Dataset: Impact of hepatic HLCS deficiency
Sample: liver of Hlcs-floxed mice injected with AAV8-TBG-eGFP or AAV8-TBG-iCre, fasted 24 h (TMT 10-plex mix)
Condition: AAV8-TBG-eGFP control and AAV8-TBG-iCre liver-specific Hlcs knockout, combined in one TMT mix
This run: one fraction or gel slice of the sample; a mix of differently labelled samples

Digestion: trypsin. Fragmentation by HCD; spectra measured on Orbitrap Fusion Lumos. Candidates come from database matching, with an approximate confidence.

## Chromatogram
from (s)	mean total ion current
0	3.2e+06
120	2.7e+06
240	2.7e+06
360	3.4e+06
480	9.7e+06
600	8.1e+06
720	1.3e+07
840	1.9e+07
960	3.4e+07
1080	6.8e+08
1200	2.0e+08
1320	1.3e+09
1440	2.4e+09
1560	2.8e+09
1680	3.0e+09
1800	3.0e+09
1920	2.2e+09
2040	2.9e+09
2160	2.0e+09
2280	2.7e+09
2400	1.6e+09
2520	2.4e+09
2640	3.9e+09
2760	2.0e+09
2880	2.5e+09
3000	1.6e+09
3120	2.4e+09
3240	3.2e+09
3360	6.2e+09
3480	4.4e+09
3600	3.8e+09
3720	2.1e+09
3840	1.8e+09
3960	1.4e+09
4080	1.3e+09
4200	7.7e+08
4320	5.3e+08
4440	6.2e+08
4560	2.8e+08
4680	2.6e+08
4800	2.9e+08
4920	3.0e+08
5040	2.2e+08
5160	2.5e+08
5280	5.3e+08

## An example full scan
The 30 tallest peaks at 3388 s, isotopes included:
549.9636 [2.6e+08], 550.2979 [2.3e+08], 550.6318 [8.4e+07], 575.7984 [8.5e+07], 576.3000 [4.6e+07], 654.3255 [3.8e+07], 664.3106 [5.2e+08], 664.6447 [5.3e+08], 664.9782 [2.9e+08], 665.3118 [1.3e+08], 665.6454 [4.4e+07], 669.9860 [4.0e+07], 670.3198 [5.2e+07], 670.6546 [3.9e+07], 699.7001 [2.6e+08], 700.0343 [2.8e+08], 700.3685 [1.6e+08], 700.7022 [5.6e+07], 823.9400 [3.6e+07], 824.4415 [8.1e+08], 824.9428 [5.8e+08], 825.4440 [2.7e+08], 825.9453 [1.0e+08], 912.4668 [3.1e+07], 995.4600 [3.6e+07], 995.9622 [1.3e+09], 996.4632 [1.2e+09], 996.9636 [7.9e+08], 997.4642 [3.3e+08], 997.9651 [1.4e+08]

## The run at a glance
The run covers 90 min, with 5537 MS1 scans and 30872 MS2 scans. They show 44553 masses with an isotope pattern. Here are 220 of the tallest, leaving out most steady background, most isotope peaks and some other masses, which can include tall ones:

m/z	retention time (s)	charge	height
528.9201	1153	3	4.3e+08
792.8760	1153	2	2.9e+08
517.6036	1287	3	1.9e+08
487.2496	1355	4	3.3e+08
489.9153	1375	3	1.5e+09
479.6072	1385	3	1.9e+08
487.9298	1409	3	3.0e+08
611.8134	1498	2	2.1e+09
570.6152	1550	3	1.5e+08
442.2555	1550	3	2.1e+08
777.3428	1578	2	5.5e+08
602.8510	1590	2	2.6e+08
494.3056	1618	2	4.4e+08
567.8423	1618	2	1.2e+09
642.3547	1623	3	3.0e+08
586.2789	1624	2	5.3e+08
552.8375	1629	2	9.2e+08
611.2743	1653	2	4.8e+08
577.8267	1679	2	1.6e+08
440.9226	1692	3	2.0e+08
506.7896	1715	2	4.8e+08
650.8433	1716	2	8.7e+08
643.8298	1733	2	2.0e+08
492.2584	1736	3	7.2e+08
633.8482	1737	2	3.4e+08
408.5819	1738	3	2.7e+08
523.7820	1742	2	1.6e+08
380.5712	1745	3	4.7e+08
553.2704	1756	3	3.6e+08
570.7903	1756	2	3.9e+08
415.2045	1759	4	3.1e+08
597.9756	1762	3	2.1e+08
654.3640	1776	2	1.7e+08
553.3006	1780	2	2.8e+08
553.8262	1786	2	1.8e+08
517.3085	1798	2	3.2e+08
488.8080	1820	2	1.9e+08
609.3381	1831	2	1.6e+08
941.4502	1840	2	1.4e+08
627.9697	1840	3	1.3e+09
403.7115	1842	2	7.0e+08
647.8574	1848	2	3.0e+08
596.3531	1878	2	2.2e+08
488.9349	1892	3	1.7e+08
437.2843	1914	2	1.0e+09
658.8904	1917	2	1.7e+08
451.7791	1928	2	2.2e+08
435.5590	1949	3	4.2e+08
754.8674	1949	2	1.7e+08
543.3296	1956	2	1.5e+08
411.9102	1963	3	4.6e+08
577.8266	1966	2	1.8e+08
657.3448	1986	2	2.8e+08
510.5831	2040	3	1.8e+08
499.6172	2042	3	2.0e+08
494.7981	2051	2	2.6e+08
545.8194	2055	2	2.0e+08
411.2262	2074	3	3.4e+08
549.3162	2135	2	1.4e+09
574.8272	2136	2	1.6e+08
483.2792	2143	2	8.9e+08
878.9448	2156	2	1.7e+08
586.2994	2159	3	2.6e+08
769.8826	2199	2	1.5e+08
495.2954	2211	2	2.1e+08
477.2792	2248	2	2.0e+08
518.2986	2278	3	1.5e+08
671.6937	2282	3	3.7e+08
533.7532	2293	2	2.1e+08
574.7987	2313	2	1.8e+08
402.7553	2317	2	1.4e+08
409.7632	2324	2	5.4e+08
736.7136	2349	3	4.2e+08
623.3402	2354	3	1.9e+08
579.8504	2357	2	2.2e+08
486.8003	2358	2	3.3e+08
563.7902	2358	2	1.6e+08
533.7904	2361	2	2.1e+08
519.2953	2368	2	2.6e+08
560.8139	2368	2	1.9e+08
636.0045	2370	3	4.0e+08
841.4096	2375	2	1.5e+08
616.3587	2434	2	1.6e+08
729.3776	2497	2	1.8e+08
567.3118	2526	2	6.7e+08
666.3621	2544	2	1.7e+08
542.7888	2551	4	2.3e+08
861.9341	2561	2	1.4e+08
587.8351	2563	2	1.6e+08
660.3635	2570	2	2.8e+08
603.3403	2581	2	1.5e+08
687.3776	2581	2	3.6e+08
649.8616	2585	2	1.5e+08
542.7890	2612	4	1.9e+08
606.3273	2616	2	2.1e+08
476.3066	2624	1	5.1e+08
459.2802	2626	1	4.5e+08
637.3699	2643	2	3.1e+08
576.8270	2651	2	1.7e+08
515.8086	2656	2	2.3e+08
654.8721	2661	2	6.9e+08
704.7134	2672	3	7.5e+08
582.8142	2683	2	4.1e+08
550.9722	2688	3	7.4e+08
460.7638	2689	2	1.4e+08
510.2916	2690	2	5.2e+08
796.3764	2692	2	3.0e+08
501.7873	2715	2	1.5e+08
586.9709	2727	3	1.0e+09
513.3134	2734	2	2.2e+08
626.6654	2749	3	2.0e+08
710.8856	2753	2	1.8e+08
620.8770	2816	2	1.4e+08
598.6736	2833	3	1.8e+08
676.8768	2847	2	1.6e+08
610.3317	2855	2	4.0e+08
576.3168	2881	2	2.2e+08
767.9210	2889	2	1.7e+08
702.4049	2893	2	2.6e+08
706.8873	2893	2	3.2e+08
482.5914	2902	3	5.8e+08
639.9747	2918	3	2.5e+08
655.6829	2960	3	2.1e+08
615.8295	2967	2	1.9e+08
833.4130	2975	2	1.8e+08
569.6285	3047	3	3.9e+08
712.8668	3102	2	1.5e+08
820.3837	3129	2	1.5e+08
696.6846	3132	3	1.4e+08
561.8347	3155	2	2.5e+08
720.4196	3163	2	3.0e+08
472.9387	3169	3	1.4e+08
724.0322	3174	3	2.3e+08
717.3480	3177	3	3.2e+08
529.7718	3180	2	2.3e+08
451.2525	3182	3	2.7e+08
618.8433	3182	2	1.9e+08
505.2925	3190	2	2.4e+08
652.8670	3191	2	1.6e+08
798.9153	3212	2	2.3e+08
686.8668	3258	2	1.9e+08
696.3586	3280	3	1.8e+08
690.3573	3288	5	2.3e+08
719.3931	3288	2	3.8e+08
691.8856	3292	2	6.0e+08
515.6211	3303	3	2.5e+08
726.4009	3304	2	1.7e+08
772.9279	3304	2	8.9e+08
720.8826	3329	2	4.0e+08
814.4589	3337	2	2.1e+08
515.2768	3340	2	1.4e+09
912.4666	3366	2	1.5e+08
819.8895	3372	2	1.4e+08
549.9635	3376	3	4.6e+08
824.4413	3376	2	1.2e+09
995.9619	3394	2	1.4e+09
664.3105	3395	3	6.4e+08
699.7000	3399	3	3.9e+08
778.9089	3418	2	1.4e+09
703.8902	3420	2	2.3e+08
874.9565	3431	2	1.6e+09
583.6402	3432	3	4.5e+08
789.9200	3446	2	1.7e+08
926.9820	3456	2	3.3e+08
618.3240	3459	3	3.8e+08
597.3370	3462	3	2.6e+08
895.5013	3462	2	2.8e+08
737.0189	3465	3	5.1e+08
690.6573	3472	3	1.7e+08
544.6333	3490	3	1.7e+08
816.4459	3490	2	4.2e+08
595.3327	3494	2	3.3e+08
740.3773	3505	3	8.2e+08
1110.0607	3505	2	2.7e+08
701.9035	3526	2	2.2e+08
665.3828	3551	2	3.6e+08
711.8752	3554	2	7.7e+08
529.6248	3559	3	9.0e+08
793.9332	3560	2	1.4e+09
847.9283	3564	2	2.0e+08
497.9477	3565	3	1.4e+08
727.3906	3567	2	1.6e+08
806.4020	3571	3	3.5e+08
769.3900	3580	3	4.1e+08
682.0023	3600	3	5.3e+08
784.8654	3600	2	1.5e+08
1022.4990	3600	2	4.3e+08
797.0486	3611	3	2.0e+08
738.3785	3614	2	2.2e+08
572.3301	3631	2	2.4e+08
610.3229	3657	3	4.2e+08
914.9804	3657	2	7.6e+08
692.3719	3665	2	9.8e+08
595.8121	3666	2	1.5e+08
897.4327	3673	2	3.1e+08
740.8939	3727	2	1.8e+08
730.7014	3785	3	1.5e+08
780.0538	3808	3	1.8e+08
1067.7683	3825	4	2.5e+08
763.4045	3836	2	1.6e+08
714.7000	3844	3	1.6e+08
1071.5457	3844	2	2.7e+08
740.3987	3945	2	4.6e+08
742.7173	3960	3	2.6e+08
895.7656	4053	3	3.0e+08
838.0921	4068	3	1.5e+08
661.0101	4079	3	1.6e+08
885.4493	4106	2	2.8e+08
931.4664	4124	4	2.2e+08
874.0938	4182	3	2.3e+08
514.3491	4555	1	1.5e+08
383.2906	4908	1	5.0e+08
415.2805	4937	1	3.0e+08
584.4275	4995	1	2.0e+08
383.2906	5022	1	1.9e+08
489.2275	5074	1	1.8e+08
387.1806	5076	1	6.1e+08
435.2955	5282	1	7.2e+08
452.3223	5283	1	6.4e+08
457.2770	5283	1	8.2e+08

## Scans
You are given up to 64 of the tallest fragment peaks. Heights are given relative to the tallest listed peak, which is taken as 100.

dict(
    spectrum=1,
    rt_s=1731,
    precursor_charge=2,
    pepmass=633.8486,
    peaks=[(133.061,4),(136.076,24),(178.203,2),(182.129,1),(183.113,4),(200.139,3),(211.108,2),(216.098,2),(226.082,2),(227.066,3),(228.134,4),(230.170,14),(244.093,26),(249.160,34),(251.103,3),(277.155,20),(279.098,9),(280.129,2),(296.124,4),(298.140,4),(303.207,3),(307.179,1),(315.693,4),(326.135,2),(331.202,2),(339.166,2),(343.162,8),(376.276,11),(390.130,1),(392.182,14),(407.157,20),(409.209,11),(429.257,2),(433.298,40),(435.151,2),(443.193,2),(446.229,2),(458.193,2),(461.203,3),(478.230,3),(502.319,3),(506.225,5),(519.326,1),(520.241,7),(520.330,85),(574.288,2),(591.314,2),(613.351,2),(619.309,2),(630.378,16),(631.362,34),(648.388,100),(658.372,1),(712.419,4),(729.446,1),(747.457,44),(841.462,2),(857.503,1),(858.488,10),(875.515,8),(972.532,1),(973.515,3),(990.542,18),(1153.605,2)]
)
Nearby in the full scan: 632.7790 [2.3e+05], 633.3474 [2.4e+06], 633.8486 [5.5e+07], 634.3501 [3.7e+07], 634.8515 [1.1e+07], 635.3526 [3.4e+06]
Proposed sequence: IYDQVQSGK[TMT6plex]
Conf.: firm
Lower-ranked matches: -
Protein: Peroxisomal acyl-coenzyme A oxidase 1 (Acox1, Q9R0H0)
Peak labels:
136.08	immonium Y
200.14	QV-CO internal
216.10	QS internal
228.13	QV internal
230.17	intact tag
244.09	DQ internal
249.16	a2
251.10	YD-CO internal
277.16	b2
279.10	YD internal
315.69	y4-H2O^2
343.16	DQV internal
376.28	y1
392.18	b3
407.16	YDQ internal
429.26	y6-H2O^2
433.30	y2
502.32	y3-H2O
506.23	YDQV internal
520.24	b4
520.33	y3
591.31	a5
619.31	b5
630.38	y4-H2O
631.36	y4-NH3
648.39	y4
729.45	y5-H2O
747.46	y5
857.50	y6-H2O
858.49	y6-NH3
875.52	y6
972.53	y7-H2O
973.52	y7-NH3
990.54	y7
1153.61	y8

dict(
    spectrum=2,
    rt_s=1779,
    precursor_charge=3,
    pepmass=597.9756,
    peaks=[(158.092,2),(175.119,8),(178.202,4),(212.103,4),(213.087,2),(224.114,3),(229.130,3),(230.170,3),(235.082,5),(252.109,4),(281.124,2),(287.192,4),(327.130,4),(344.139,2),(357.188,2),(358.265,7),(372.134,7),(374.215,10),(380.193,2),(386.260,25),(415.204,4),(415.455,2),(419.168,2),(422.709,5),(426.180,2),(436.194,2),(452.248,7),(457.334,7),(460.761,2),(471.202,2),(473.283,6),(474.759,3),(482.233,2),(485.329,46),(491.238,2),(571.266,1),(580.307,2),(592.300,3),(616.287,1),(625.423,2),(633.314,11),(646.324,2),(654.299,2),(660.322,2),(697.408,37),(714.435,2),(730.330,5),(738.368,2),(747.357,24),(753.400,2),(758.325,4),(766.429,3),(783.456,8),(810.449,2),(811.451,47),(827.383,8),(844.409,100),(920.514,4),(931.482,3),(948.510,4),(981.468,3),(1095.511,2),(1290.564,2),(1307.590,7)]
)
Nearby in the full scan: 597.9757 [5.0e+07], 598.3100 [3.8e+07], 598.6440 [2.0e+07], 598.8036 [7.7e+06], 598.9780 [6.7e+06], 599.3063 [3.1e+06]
Proposed sequence: [TMT6plex]-GVVPDNHPNC[Carbamidomethyl]VGAAR
Conf.: firm
Lower-ranked matches: -
Protein: 2-hydroxyacyl-CoA lyase 1 (Hacl1, Q9QXE0)
Peak labels:
158.09	y1-NH3
175.12	y1
212.10	PN internal
213.09	PD internal
224.11	NH-CO internal
229.13	y2-NH3
230.17	intact tag
252.11	NH internal
287.19	b1
327.13	PDN internal
357.19	y4-NH3
358.27	a2
372.13	PNC[Carbamidomethyl] internal
374.22	y4
386.26	b2
422.71	y8^2
457.33	a3
471.20	PNC[Carbamidomethyl]V internal
473.28	y5
474.76	b7^2
485.33	b3
491.24	y9^2
580.31	b9^2
592.30	prec-NH3^3
616.29	y6-NH3
633.31	y6
654.30	y12^2
660.32	b10^2
697.41	b5
730.33	y7-NH3
738.37	b12^2
747.36	y7
783.46	a6
811.45	b6
827.38	y8-NH3
844.41	y8
920.51	a7
931.48	b7-NH3
948.51	b7
981.47	y9
1095.51	y10
1290.56	y12-NH3
1307.59	y12

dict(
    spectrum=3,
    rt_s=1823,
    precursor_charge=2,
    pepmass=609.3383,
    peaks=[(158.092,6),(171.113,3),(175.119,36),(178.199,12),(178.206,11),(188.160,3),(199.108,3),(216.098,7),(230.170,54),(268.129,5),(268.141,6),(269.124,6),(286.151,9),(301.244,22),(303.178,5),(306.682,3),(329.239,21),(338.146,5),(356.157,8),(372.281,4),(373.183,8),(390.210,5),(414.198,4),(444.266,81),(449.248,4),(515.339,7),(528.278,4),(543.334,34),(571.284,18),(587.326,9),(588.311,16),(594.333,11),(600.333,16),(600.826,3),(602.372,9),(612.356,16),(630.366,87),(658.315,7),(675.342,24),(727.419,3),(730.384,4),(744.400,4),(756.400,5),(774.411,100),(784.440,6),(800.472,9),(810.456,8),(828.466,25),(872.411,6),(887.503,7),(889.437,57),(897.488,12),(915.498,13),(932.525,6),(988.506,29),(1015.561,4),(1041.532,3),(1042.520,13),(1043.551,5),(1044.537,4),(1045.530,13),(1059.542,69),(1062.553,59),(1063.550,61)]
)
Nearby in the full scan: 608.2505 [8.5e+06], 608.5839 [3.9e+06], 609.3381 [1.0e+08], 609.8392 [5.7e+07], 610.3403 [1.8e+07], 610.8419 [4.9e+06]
Proposed sequence: [TMT6plex]-VDVSPTSQR
Conf.: firm
Lower-ranked matches: -
Protein: Aconitate hydratase, mitochondrial (Aco2, Q99KI0)
Peak labels:
158.09	y1-NH3
171.11	PT-CO internal
175.12	y1
199.11	PT internal
216.10	SQ internal
230.17	intact tag
286.15	y2-NH3
301.24	a1
303.18	y2
329.24	b1
373.18	y3-NH3
390.21	y3
414.20	PTSQ internal
444.27	b2
515.34	a3
543.33	b3
571.28	y5-NH3
588.31	y5
600.33	prec-H2O^2
600.83	prec-NH3^2
602.37	a4
612.36	b4-H2O
630.37	b4
658.32	y6-NH3
675.34	y6
727.42	b5
756.40	y7-H2O
774.41	y7
800.47	a6
810.46	b6-H2O
828.47	b6
872.41	y8-NH3
887.50	a7
889.44	y8
897.49	b7-H2O
915.50	b7
1015.56	a8
1043.55	b8

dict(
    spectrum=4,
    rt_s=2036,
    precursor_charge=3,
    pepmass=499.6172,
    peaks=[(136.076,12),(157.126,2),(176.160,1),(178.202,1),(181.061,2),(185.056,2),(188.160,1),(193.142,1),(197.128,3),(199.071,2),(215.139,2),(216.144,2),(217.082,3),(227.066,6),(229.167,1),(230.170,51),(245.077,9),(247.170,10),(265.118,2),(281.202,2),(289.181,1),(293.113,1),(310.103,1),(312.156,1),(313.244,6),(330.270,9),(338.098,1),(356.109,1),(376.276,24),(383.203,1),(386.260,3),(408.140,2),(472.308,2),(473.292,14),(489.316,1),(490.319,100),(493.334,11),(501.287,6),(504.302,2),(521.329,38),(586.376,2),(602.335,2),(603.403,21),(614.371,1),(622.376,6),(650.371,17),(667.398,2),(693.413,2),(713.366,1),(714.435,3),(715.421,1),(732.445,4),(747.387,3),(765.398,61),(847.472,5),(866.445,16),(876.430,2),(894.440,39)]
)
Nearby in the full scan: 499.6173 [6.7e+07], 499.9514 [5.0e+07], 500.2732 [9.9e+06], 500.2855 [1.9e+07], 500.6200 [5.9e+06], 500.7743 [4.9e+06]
Proposed sequence: K[TMT6plex]YEDEINK[TMT6plex]
Conf.: fair
Lower-ranked matches: [TMT6plex]-KYEDEINK[TMT6plex], speculative
The site of the modification is ambiguous.
Protein: Keratin, type II cytoskeletal 1 (KRT1, P04264, Homo sapiens) (or a close relative), a common contaminant
Peak labels under the best match:
136.08	immonium Y
217.08	ED-CO internal
227.07	ED-H2O internal
230.17	intact tag
245.08	ED internal
265.12	YE-CO internal
293.11	YE internal
330.27	a1
376.28	y1
383.20	b4^2
408.14	YED internal
472.31	y2-H2O
473.29	y2-NH3
490.32	y2
493.33	a2
504.30	b2-NH3
521.33	b2
586.38	y3-NH3
603.40	y3
622.38	a3
650.37	b3
714.44	y4-H2O
715.42	y4-NH3
732.45	y4
747.39	b4-H2O
765.40	b4
847.47	y5
866.45	a5
876.43	b5-H2O
894.44	b5

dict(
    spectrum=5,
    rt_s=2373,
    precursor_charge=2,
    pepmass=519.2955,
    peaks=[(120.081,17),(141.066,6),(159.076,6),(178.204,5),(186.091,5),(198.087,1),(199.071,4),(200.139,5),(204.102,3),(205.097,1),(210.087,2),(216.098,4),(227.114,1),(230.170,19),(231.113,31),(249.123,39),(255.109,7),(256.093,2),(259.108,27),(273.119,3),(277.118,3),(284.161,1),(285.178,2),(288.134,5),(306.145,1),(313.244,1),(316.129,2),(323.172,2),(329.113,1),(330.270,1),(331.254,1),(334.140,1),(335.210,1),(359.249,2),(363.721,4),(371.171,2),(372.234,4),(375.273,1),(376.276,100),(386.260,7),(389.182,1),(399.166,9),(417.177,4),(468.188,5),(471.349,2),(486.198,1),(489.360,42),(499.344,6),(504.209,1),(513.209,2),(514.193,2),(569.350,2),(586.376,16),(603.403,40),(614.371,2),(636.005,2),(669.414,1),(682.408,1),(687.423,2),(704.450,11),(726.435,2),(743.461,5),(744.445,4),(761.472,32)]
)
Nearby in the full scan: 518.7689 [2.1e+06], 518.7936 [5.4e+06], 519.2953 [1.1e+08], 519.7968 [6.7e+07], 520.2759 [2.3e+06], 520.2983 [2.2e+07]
Proposed sequence: EFGTNIK[TMT6plex]
Conf.: firm
Lower-ranked matches: -
Protein: Endoplasmin (Hsp90b1, P08113)
Peak labels:
120.08	immonium F
141.07	GT-H2O internal
159.08	GT internal
198.09	TN-H2O internal
205.10	FG internal
216.10	TN internal
230.17	intact tag
249.12	a2
255.11	GTN-H2O internal
259.11	b2-H2O
273.12	GTN internal
277.12	b2
306.15	a3
316.13	b3-H2O
334.14	b3
359.25	y1-NH3
372.23	y5-H2O^2
376.28	y1
417.18	b4-H2O
471.35	y2-H2O
489.36	y2
586.38	y3-NH3
603.40	y3
687.42	y4-NH3
704.45	y4
743.46	y5-H2O
744.45	y5-NH3
761.47	y5

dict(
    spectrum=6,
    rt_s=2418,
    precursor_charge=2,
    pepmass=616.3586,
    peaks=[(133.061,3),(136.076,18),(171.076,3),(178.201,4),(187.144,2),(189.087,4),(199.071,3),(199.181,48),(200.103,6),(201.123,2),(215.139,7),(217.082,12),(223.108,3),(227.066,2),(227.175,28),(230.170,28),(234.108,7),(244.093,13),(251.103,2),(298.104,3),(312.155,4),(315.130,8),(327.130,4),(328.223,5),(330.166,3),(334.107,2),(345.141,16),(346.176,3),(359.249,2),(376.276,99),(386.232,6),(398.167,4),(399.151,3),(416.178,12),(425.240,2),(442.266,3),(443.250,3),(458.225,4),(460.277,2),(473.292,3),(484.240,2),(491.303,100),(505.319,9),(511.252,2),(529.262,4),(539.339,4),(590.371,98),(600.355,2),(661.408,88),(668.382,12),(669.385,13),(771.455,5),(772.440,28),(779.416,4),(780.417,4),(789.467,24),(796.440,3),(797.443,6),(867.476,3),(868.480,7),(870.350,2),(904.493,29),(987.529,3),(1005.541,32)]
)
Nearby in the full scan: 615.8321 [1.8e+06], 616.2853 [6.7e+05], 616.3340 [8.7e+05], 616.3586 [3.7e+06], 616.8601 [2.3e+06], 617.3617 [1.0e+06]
Proposed sequence: LLTDQAVDK[TMT6plex]
Conf.: firm
Lower-ranked matches: -
Protein: Pregnancy zone protein (Pzp, Q61838)
Peak labels:
187.14	LT-CO internal
189.09	TD-CO internal
199.07	TD-H2O internal
199.18	a2
200.10	QA internal
215.14	LT internal
217.08	TD internal
227.18	b2
230.17	intact tag
244.09	DQ internal
312.16	LTD-H2O internal
315.13	DQA internal
327.13	TDQ-H2O internal
328.22	b3
330.17	LTD internal
345.14	TDQ internal
359.25	y1-NH3
376.28	y1
386.23	y5-H2O^2
416.18	TDQA internal
425.24	b4-H2O
443.25	b4
458.23	LTDQ internal
473.29	y2-H2O
491.30	y2
590.37	y3
661.41	y4
771.46	y5-H2O
772.44	y5-NH3
789.47	y5
904.49	y6
987.53	y7-H2O
1005.54	y7

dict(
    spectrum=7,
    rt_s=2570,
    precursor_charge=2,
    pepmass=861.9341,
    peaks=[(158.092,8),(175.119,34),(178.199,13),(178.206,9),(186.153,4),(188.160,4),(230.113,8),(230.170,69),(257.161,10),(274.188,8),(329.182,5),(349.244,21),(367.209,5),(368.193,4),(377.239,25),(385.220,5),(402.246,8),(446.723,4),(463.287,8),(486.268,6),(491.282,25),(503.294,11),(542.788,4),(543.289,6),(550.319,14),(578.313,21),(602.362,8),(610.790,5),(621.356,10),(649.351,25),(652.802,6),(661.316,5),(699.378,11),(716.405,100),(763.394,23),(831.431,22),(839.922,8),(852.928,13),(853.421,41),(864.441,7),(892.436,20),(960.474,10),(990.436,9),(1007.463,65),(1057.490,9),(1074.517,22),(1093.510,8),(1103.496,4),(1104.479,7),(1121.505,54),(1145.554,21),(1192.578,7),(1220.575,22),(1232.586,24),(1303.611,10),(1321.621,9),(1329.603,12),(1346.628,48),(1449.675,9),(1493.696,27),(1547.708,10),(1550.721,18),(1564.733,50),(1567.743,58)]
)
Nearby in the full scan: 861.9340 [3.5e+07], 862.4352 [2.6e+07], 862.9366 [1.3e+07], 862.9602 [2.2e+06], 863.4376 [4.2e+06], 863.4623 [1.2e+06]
Proposed sequence: [TMT6plex]-FNSANEDNVTQVR
Conf.: firm
Lower-ranked matches: -
Protein: Catalase (Cat, P24270)
Peak labels:
158.09	y1-NH3
175.12	y1
230.11	TQ internal
230.17	intact tag
257.16	y2-NH3
274.19	y2
329.18	VTQ internal
349.24	a1
377.24	b1
385.22	y3-NH3
402.25	y3
463.29	a2
486.27	y4-NH3
491.28	b2
503.29	y4
550.32	a3
578.31	b3
602.36	y5
621.36	a4
649.35	b4
699.38	y6-NH3
716.41	y6
763.39	b5
831.43	y7
852.93	prec-H2O^2
853.42	prec-NH3^2
864.44	a6
892.44	b6
960.47	y8
990.44	b7-NH3
1007.46	b7
1057.49	y9-NH3
1074.52	y9
1093.51	a8
1103.50	b8-H2O
1104.48	b8-NH3
1121.51	b8
1145.55	y10
1192.58	a9
1220.58	b9
1232.59	y11
1303.61	b10-H2O
1321.62	b10
1329.60	y12-NH3
1346.63	y12
1449.68	b11

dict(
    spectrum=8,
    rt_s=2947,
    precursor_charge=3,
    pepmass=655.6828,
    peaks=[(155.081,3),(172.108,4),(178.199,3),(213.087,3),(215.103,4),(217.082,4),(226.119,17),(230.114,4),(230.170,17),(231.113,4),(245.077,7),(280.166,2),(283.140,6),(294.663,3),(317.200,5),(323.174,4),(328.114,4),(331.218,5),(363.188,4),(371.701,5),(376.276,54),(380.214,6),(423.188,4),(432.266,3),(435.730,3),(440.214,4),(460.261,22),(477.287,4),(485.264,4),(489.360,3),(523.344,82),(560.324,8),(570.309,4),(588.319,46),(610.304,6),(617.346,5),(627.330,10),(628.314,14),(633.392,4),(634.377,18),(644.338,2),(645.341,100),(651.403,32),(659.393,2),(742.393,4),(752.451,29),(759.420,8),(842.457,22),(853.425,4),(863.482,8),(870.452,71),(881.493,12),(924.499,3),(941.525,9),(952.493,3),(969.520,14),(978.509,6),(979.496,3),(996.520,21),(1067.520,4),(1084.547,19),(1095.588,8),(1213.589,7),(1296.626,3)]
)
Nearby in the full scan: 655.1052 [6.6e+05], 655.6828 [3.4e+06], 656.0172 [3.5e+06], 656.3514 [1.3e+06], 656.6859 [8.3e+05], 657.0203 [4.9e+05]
Proposed sequence: [TMT6plex]-TEQGPQVDETQFK[TMT6plex]
Conf.: firm
Lower-ranked matches: -
Protein: Aldehyde dehydrogenase, mitochondrial (Aldh2, P47738)
Peak labels:
155.08	GP internal
215.10	VD internal
217.08	DE-CO internal
226.12	PQ internal
230.11	TQ internal
230.17	intact tag
245.08	DE internal
283.14	QGP internal
331.22	b1
376.28	y1
432.27	a2
440.21	PQVD internal
460.26	b2
523.34	y2
560.32	a3
570.31	b3-H2O
588.32	b3
617.35	a4
627.33	b4-H2O
628.31	b4-NH3
633.39	y3-H2O
634.38	y3-NH3
645.34	b4
651.40	y3
742.39	b5
752.45	y4
842.46	a6
853.43	b6-NH3
863.48	y5-H2O
870.45	b6
881.49	y5
941.53	a7
952.49	b7-NH3
969.52	b7
978.51	y6-H2O
979.50	y6-NH3
996.52	y6
1067.52	b8-NH3
1084.55	b8
1095.59	y7
1213.59	b9
1296.63	b10-H2O

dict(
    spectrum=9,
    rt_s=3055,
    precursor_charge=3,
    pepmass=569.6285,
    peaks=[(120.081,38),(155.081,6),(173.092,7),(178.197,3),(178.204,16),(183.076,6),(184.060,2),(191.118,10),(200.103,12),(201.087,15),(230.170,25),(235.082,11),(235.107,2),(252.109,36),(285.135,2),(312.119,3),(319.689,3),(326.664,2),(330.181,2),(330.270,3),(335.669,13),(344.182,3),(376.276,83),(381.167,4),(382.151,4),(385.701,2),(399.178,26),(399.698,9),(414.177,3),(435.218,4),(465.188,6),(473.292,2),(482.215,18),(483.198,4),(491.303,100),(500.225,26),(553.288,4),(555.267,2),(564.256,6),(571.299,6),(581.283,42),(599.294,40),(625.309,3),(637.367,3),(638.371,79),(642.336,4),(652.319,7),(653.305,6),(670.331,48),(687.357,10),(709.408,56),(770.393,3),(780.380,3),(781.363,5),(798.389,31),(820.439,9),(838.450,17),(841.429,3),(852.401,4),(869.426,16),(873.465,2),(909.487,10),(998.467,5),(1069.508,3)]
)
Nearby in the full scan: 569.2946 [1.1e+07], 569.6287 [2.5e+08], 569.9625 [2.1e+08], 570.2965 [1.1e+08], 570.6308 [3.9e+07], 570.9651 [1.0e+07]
Proposed sequence: NHFTVAQAEAFDK[TMT6plex]
Conf.: firm
Lower-ranked matches: -
Protein: Sulfotransferase 2A8 (Sult2a8, Q8BGL3) (or a close relative)
Peak labels:
120.08	immonium F
173.09	AE-CO internal
183.08	AE-H2O internal
200.10	AQ internal
201.09	AE internal
230.17	intact tag
235.08	b2-NH3
252.11	b2
285.14	HF internal
319.69	y3^2
326.66	b6-H2O^2
335.67	b6^2
376.28	y1
381.17	b3-H2O
382.15	b3-NH3
399.18	b3
399.70	b7^2
435.22	b8^2
473.29	y2-H2O
482.22	b4-H2O
483.20	b4-NH3
491.30	y2
500.23	b4
571.30	a5
581.28	b5-H2O
599.29	b5
638.37	y3
642.34	a6
652.32	b6-H2O
653.31	b6-NH3
670.33	b6
709.41	y4
770.39	a7
780.38	b7-H2O
781.36	b7-NH3
798.39	b7
820.44	y5-H2O
838.45	y5
841.43	a8
852.40	b8-NH3
869.43	b8
909.49	y6
998.47	b9
1069.51	b10

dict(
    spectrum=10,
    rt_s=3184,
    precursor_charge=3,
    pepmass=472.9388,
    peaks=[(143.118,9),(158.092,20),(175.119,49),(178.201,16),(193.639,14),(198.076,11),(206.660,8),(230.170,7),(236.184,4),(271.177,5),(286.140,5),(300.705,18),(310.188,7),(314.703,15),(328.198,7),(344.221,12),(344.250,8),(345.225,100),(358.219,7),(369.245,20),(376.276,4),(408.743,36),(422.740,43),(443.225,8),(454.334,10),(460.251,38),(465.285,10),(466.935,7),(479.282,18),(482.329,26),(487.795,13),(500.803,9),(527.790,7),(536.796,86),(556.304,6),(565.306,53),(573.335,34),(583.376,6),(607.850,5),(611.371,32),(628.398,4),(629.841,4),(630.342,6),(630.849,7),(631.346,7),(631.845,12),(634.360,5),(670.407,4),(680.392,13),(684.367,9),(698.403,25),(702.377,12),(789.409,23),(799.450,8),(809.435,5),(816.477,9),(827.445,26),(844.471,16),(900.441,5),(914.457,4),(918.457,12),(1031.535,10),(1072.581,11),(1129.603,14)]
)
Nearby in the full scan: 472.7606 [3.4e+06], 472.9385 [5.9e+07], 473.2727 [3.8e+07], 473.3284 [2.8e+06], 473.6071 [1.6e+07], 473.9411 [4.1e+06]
Proposed sequence: [TMT6plex]-RLESELDGLR
Conf.: firm
Lower-ranked matches: -
Protein: 3-hydroxyanthranilate 3,4-dioxygenase (Haao, Q78JT3)
Peak labels:
158.09	y1-NH3
175.12	y1
193.64	b1^2
230.17	intact tag
271.18	y2-NH3
286.14	LDG internal
314.70	b3^2
328.20	y3-NH3
345.23	y3
358.22	b4^2
422.74	b5^2
443.23	y4-NH3
460.25	y4
466.94	prec-H2O^3
479.28	b6^2
482.33	b2-NH3
527.79	b7-H2O^2
536.80	b7^2
556.30	y5-NH3
565.31	b8^2
573.34	y5
611.37	b3-NH3
628.40	b3
684.37	y6-H2O
698.40	b4-NH3
702.38	y6
789.41	y7
816.48	a5
827.45	b5-NH3
844.47	b5
900.44	y8-H2O
918.46	y8
1031.54	y9
1072.58	b7
1129.60	b8

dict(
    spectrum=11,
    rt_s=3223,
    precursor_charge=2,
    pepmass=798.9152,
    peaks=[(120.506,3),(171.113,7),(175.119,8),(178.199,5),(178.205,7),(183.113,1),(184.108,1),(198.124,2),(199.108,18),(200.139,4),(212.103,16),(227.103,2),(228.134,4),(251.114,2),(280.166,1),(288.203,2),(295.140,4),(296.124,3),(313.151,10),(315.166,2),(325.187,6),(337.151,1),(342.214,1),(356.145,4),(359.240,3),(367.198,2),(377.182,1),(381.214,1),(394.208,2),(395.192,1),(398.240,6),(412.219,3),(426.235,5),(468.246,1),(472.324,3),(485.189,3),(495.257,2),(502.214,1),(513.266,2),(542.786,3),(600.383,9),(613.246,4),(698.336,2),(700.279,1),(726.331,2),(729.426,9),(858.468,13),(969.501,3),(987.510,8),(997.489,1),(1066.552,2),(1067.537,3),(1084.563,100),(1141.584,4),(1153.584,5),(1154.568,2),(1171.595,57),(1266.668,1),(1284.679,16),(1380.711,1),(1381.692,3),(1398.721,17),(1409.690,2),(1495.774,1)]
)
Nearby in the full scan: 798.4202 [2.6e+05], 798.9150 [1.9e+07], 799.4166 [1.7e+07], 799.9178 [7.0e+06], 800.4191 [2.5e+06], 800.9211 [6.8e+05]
Proposed sequence: TPNLSPEEEQLALR
Conf.: firm
Lower-ranked matches: -
Protein: Urocanate hydratase (Uroc1, Q8VC12)
Peak labels:
171.11	a2
175.12	y1
184.11	PN-CO internal
199.11	b2
200.14	NL-CO internal
212.10	PN internal
227.10	PE internal
228.13	NL internal
288.20	y2
295.14	b3-H2O
296.12	b3-NH3
313.15	b3
315.17	NLS internal
325.19	PNL internal
342.21	y3-NH3
356.15	PEE internal
359.24	y3
398.24	a4
412.22	PNLS internal
426.24	b4
472.32	y4
485.19	PEEE internal
495.26	b5-H2O
513.27	b5
542.79	y9^2
600.38	y5
613.25	PEEEQ internal
726.33	PEEEQL internal
729.43	y6
858.47	y7
969.50	y8-H2O
987.51	y8
1066.55	y9-H2O
1067.54	y9-NH3
1084.56	y9
1153.58	y10-H2O
1154.57	y10-NH3
1171.60	y10
1266.67	y11-H2O
1284.68	y11
1380.71	y12-H2O
1381.69	y12-NH3
1398.72	y12
1495.77	y13

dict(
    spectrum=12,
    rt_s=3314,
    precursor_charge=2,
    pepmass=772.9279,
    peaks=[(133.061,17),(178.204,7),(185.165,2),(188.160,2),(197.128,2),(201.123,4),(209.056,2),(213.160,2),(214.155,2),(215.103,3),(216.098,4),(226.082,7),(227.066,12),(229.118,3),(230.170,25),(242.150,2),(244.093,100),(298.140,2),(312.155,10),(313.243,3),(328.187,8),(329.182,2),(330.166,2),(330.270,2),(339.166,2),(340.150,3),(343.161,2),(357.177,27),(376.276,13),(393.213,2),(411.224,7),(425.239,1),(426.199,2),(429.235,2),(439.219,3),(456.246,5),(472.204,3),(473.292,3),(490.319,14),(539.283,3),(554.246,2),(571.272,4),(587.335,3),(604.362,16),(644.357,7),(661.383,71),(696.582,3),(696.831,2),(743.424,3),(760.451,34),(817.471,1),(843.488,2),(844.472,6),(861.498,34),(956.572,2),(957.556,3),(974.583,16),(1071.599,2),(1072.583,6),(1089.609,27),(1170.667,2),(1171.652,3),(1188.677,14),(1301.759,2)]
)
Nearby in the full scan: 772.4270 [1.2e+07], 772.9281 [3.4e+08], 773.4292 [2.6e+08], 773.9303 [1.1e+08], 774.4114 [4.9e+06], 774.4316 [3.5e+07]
Proposed sequence: DQIVDLTVGNNK[TMT6plex]
Conf.: firm
Lower-ranked matches: -
Protein: Keratin, type I cytoskeletal 9 (KRT9, P35527, Homo sapiens) (or a close relative), a common contaminant
Peak labels:
185.17	IV-CO internal
201.12	TV internal
213.16	IV internal
214.16	QI-CO internal
215.10	VD internal
216.10	a2
226.08	b2-H2O
227.07	b2-NH3
229.12	DL internal
230.17	intact tag
242.15	QI internal
244.09	b2
312.16	DLT-H2O internal
328.19	IVD internal
329.18	a3
330.17	DLT internal
339.17	b3-H2O
340.15	b3-NH3
357.18	b3
376.28	y1
429.24	VDLT internal
439.22	b4-NH3
456.25	b4
473.29	y2-NH3
490.32	y2
554.25	b5-NH3
571.27	b5
587.34	y3-NH3
604.36	y3
644.36	y4-NH3
661.38	y4
743.42	y5-NH3
760.45	y5
843.49	y6-H2O
844.47	y6-NH3
861.50	y6
956.57	y7-H2O
957.56	y7-NH3
974.58	y7
1071.60	y8-H2O
1072.58	y8-NH3
1089.61	y8
1170.67	y9-H2O
1171.65	y9-NH3
1188.68	y9
1301.76	y10

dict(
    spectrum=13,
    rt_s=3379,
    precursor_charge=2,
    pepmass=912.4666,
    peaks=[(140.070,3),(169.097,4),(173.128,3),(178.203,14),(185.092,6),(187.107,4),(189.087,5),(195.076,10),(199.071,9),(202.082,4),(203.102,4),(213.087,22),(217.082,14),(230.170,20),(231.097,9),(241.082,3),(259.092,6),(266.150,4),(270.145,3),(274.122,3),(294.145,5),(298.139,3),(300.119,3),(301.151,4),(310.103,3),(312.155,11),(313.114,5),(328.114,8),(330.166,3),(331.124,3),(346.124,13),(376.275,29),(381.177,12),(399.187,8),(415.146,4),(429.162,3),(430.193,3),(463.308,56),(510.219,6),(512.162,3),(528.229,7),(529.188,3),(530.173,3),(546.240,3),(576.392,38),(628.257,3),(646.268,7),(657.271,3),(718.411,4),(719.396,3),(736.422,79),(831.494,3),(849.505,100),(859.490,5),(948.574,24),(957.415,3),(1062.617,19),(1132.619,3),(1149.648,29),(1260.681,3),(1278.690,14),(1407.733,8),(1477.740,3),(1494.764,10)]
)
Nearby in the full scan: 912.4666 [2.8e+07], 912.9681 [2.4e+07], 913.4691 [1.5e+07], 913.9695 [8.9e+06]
Proposed sequence: ETVSEESNVLC[Carbamidomethyl]LSK[TMT6plex]
Conf.: firm
Lower-ranked matches: -
Protein: Elongation factor 2 (Eef2, P58252)
Peak labels:
169.10	VS-H2O internal
187.11	VS internal
189.09	SE-CO internal
199.07	SE-H2O internal
202.08	SN internal
203.10	a2
213.09	b2-H2O
217.08	SE internal
230.17	intact tag
231.10	b2
241.08	EE-H2O internal
259.09	EE internal
274.12	LC[Carbamidomethyl] internal
301.15	SNV internal
312.16	b3-H2O
313.11	ESN-H2O internal
328.11	SEE-H2O internal
330.17	b3
331.12	ESN internal
346.12	SEE internal
376.28	y1
399.19	b4-H2O
430.19	ESNV internal
463.31	y2
528.23	b5-H2O
546.24	b5
576.39	y3
657.27	b6-H2O
718.41	y4-H2O
719.40	y4-NH3
736.42	y4
831.49	y5-H2O
849.51	y5
948.57	y6
957.42	b9-H2O
1062.62	y7
1132.62	y8-NH3
1149.65	y8
1260.68	y9-H2O
1278.69	y9
1407.73	y10
1477.74	y11-NH3
1494.76	y11

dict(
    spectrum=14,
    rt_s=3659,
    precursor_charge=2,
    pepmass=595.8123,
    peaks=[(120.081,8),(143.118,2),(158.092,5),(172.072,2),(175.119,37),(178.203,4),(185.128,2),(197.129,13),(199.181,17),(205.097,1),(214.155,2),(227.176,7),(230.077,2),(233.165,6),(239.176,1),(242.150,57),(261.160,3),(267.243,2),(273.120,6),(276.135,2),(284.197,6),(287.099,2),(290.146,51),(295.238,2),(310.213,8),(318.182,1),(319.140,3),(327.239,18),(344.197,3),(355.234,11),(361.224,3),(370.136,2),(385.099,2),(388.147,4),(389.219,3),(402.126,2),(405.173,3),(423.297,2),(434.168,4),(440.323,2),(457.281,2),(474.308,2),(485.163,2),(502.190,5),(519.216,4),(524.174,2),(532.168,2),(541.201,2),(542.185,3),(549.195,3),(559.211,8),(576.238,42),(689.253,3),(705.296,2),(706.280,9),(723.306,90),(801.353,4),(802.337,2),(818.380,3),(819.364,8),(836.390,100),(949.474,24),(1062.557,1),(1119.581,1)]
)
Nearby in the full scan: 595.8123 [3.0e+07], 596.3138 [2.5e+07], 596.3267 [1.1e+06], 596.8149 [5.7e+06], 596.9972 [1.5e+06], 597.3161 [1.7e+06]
Proposed sequence: AGLILFGNDDR
Conf.: firm
Lower-ranked matches: -
Protein: Cytosolic 10-formyltetrahydrofolate dehydrogenase (Aldh1l1, Q8R0Y6)
Peak labels:
120.08	immonium F
158.09	y1-NH3
172.07	GN internal
175.12	y1
199.18	LI-CO internal
205.10	FG internal
214.16	a3
227.18	LI internal
230.08	ND internal
233.17	LF-CO internal
242.15	b3
261.16	LF internal
273.12	y2-NH3
284.20	GLI internal
287.10	GND internal
290.15	y2
318.18	LFG internal
319.14	FGN internal
327.24	a4
355.23	b4
388.15	y3-NH3
402.13	GNDD internal
405.17	y3
434.17	FGND internal
502.19	y4-NH3
519.22	y4
559.21	y5-NH3
576.24	y5
705.30	y6-H2O
706.28	y6-NH3
723.31	y6
818.38	y7-H2O
819.36	y7-NH3
836.39	y7
949.47	y8
1062.56	y9
1119.58	y10

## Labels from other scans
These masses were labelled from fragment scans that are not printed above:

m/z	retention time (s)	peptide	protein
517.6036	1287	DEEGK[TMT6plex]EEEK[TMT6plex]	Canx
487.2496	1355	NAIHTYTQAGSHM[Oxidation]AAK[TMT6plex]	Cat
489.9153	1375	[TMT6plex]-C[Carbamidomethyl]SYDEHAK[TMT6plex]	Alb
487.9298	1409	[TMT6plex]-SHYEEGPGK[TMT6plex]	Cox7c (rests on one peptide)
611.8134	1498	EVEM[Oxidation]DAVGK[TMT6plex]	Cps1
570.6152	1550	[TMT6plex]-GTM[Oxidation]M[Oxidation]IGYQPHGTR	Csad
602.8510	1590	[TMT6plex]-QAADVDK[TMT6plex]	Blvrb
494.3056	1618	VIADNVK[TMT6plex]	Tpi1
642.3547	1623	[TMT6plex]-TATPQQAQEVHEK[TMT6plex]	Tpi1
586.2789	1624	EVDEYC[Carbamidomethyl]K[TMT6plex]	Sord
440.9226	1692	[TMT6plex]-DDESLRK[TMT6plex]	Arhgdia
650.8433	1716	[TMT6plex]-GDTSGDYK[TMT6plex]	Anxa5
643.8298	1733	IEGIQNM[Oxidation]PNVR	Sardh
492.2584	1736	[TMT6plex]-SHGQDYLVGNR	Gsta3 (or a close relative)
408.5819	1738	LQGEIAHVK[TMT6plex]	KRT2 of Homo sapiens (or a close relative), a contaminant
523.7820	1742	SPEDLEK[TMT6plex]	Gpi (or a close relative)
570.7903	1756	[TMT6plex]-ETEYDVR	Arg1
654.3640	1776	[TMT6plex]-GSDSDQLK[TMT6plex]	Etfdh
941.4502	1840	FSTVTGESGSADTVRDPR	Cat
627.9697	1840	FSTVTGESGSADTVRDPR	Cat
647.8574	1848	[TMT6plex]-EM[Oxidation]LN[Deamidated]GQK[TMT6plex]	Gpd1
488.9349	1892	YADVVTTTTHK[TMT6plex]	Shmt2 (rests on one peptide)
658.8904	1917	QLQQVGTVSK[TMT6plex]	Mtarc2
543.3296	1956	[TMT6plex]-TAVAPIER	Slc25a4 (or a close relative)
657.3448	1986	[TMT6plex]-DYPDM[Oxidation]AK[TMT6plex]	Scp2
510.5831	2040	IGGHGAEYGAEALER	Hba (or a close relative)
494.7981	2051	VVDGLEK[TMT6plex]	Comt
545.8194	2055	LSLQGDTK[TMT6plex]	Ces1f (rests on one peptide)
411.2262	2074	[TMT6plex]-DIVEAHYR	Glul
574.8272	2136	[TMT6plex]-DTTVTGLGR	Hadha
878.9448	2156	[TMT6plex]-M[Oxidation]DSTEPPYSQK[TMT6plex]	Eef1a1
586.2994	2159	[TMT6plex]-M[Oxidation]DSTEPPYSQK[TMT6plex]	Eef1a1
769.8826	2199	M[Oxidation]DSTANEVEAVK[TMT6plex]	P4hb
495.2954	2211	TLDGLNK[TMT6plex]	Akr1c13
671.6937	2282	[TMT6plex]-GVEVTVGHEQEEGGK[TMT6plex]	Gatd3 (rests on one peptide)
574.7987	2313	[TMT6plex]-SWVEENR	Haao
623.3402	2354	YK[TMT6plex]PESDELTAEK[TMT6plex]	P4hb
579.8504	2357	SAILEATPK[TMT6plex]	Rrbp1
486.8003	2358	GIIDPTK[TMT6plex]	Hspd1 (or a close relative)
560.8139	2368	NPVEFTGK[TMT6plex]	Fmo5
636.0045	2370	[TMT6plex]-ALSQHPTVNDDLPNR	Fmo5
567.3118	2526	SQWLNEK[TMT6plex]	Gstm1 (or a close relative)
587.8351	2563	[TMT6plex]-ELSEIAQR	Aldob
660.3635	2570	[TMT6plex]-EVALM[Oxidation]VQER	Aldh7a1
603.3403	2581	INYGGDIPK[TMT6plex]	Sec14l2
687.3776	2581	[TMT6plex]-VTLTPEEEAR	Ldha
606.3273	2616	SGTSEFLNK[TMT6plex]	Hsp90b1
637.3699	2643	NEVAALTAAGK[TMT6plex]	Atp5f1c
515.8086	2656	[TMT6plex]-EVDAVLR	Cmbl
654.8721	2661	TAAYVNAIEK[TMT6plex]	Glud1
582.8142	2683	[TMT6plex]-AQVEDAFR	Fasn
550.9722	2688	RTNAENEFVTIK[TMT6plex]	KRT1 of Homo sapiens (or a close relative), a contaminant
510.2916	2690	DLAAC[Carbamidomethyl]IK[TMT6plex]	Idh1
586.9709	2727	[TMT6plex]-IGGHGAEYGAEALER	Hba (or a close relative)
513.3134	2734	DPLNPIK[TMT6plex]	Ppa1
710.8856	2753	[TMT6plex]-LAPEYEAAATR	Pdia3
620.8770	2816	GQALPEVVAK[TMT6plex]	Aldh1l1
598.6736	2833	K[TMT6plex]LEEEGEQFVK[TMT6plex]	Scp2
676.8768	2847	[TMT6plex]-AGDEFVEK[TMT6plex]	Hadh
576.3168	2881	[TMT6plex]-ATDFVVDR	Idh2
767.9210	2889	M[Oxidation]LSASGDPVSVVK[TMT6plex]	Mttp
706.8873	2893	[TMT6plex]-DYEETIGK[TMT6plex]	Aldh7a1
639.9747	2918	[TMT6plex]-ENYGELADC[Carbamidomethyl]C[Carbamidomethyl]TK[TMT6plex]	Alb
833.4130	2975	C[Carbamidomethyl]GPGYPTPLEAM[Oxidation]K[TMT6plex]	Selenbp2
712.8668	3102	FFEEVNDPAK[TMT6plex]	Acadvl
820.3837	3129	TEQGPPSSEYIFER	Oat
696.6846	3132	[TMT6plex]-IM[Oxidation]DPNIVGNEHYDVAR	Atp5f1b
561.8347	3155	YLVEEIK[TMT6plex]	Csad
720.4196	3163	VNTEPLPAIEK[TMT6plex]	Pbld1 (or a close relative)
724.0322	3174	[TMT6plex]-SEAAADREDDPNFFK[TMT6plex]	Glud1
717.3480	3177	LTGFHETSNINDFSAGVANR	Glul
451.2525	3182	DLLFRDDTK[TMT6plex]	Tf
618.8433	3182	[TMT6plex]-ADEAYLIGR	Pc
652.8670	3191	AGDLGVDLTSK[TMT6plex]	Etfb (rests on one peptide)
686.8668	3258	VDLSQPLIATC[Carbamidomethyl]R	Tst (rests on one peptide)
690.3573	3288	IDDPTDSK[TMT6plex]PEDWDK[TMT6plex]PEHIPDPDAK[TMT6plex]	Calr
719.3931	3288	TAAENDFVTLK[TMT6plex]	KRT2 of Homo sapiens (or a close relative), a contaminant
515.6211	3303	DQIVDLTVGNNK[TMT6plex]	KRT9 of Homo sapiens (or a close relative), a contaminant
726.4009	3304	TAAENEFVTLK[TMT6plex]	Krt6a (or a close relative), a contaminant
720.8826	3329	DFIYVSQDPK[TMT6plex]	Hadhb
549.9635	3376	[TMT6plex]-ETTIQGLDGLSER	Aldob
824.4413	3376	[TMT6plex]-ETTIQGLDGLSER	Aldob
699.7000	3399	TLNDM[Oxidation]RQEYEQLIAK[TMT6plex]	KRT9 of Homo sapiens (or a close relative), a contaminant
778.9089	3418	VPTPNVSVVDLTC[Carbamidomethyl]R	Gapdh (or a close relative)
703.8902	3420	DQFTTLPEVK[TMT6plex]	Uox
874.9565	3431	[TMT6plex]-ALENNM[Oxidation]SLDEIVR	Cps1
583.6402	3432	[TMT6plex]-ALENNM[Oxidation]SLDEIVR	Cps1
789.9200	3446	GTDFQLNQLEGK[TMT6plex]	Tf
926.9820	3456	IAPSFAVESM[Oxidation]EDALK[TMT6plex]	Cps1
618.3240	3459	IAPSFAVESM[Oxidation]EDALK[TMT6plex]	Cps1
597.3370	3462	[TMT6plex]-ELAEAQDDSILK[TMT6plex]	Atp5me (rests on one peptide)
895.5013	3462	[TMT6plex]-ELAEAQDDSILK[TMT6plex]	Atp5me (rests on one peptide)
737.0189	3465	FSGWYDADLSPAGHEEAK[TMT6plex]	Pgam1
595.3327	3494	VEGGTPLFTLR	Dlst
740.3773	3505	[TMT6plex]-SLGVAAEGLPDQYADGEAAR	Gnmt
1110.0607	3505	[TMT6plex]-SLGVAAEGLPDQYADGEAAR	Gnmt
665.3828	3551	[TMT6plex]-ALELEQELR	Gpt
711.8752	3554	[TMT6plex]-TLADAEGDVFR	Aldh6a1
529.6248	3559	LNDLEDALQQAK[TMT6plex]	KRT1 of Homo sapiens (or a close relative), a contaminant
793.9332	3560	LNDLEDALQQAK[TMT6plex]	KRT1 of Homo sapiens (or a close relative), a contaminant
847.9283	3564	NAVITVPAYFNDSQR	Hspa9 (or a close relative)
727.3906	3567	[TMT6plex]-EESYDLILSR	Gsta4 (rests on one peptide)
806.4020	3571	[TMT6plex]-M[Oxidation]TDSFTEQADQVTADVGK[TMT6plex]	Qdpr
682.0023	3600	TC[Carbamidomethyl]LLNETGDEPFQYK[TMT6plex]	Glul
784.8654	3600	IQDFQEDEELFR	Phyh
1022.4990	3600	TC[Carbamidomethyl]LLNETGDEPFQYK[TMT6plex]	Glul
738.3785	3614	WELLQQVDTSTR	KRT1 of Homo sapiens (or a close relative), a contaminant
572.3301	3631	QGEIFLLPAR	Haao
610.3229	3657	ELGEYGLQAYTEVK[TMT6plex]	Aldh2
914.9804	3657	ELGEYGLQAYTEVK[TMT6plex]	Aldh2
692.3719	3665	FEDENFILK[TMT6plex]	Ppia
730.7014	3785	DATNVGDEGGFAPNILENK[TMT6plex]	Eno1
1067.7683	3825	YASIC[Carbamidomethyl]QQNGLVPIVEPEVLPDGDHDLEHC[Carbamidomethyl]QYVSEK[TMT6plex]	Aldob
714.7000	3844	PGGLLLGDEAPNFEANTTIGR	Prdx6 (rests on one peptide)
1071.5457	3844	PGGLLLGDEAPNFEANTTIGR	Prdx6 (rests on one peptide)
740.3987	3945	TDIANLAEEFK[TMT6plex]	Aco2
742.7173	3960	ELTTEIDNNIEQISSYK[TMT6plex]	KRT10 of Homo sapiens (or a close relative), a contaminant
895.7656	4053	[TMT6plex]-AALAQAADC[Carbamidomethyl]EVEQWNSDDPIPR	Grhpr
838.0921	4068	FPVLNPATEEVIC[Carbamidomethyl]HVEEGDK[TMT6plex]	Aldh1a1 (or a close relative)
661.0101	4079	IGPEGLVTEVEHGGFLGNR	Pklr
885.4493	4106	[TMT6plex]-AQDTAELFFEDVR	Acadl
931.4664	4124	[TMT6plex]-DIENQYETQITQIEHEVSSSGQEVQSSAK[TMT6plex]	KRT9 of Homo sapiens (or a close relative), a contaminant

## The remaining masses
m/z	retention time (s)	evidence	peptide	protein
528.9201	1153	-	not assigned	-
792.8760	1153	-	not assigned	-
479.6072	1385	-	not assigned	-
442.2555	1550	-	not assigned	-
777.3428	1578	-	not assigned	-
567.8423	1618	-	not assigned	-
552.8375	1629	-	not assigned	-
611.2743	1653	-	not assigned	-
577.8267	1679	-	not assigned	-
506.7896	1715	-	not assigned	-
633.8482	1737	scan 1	IYDQVQSGK[TMT6plex]	Acox1
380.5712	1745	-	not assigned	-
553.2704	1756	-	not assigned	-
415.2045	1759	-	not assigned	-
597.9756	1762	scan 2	[TMT6plex]-GVVPDNHPNC[Carbamidomethyl]VGAAR	Hacl1
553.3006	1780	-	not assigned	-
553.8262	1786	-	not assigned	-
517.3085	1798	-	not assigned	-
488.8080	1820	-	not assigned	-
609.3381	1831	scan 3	[TMT6plex]-VDVSPTSQR	Aco2
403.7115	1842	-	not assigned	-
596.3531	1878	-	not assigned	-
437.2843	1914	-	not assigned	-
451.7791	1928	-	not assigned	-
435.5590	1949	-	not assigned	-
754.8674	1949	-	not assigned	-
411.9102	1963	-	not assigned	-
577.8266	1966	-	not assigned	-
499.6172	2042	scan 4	K[TMT6plex]YEDEINK[TMT6plex] (site uncertain)	KRT1 of Homo sapiens (or a close relative), a contaminant
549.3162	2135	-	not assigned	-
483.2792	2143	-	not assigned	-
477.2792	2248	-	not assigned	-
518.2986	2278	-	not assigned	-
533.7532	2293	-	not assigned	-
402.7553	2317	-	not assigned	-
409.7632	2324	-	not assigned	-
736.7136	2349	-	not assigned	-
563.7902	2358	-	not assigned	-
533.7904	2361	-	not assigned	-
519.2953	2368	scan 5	EFGTNIK[TMT6plex]	Hsp90b1
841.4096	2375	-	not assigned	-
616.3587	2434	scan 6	LLTDQAVDK[TMT6plex]	Pzp
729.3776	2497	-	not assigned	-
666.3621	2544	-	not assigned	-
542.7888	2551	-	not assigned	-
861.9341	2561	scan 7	[TMT6plex]-FNSANEDNVTQVR	Cat
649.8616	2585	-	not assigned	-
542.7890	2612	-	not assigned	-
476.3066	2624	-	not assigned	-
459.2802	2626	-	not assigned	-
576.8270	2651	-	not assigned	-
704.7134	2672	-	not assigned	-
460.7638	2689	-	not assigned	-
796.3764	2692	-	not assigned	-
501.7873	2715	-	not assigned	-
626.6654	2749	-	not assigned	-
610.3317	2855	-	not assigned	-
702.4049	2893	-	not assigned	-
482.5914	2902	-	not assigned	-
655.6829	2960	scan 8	[TMT6plex]-TEQGPQVDETQFK[TMT6plex]	Aldh2
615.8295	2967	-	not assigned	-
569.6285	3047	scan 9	NHFTVAQAEAFDK[TMT6plex]	Sult2a8 (or a close relative)
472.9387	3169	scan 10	[TMT6plex]-RLESELDGLR	Haao
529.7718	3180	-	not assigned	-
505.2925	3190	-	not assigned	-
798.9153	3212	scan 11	TPNLSPEEEQLALR	Uroc1
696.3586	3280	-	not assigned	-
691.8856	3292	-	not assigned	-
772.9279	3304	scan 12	DQIVDLTVGNNK[TMT6plex]	KRT9 of Homo sapiens (or a close relative), a contaminant
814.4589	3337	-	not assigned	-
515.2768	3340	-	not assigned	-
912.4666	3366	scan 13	ETVSEESNVLC[Carbamidomethyl]LSK[TMT6plex]	Eef2
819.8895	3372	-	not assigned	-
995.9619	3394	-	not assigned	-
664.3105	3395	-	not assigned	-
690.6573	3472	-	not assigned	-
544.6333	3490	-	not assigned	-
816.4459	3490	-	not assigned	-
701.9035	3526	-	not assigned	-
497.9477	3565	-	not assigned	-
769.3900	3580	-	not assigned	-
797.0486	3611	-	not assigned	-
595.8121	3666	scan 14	AGLILFGNDDR	Aldh1l1
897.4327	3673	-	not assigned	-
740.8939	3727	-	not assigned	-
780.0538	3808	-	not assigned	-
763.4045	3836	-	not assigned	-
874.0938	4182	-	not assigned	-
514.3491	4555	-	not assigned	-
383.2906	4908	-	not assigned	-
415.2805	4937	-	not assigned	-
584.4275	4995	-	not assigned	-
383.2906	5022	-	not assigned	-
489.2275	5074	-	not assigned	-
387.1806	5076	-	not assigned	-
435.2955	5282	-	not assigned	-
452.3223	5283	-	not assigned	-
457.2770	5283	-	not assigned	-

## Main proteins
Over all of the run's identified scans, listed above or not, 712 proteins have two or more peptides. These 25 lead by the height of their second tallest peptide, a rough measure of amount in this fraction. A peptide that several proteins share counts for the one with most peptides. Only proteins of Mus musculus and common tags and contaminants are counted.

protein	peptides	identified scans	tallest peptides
Carbamoyl-phosphate synthase [ammonia], mitochondrial (Cps1, Q8C196)	29	95	2.1e+09 1.6e+09 3.8e+08
Keratin, type II cytoskeletal 1 (KRT1, P04264, Homo sapiens), a common contaminant	19	51	1.4e+09 7.4e+08 2.2e+08
Keratin, type I cytoskeletal 9 (KRT9, P35527, Homo sapiens), a common contaminant	20	67	8.9e+08 3.9e+08 2.2e+08
Glutamine synthetase (Glul, P15105)	8	63	5.3e+08 3.4e+08 3.2e+08
Catalase (Cat, P24270)	13	62	1.3e+09 3.3e+08 1.4e+08
Triosephosphate isomerase (Tpi1, P17751)	3	29	4.4e+08 3.0e+08 2.9e+07
Alpha-aminoadipic semialdehyde dehydrogenase (Aldh7a1, Q9DBF1)	7	30	3.2e+08 2.8e+08 1.3e+07
Keratin, type II cytoskeletal 2 epidermal (KRT2, P35908, Homo sapiens), a common contaminant	3	7	3.8e+08 2.7e+08 1.5e+05
Albumin (Alb, P07724)	15	54	1.5e+09 2.5e+08 3.2e+07
Fructose-bisphosphate aldolase B (Aldob, Q91Y97)	15	46	1.2e+09 2.5e+08 1.6e+08
Glutamate dehydrogenase 1, mitochondrial (Glud1, P26443)	7	20	6.9e+08 2.3e+08 1.2e+08
Aldehyde dehydrogenase, mitochondrial (Aldh2, P47738)	6	98	7.6e+08 2.1e+08 4.1e+06
Endoplasmin (Hsp90b1, P08113)	5	8	2.6e+08 2.1e+08 1.5e+06
Flavin-containing monooxygenase 5 (Fmo5, P97872)	2	12	4.0e+08 1.9e+08
Sterol carrier protein 2 (Scp2, P32020)	12	29	2.8e+08 1.8e+08 4.3e+07
3-hydroxyanthranilate 3,4-dioxygenase (Haao, Q78JT3)	7	21	2.4e+08 1.8e+08 1.4e+08
Pyruvate carboxylase, mitochondrial (Pc, Q05920)	9	18	1.9e+08 1.7e+08 3.7e+07
Serotransferrin (Tf, Q921I1)	6	13	2.7e+08 1.7e+08 1.3e+08
Aconitate hydratase, mitochondrial (Aco2, Q99KI0)	4	10	4.6e+08 1.6e+08 8.4e+06
Protein disulfide-isomerase (P4hb, P09103)	10	28	1.9e+08 1.5e+08 6.1e+07
Cysteine sulfinic acid decarboxylase (Csad, Q9DBE0)	6	18	2.5e+08 1.5e+08 1.1e+08
Cytosolic 10-formyltetrahydrofolate dehydrogenase (Aldh1l1, Q8R0Y6)	11	25	1.5e+08 1.4e+08 9.3e+07
ATP synthase F(1) complex catalytic subunit beta, mitochondrial (Atp5f1b, P56480)	3	12	3.0e+08 1.4e+08 6.0e+05
Calreticulin (Calr, P14211)	7	17	2.3e+08 1.3e+08 2.6e+07
Glutathione S-transferase Mu 1 (Gstm1, P10649)	8	53	6.7e+08 1.1e+08 6.7e+07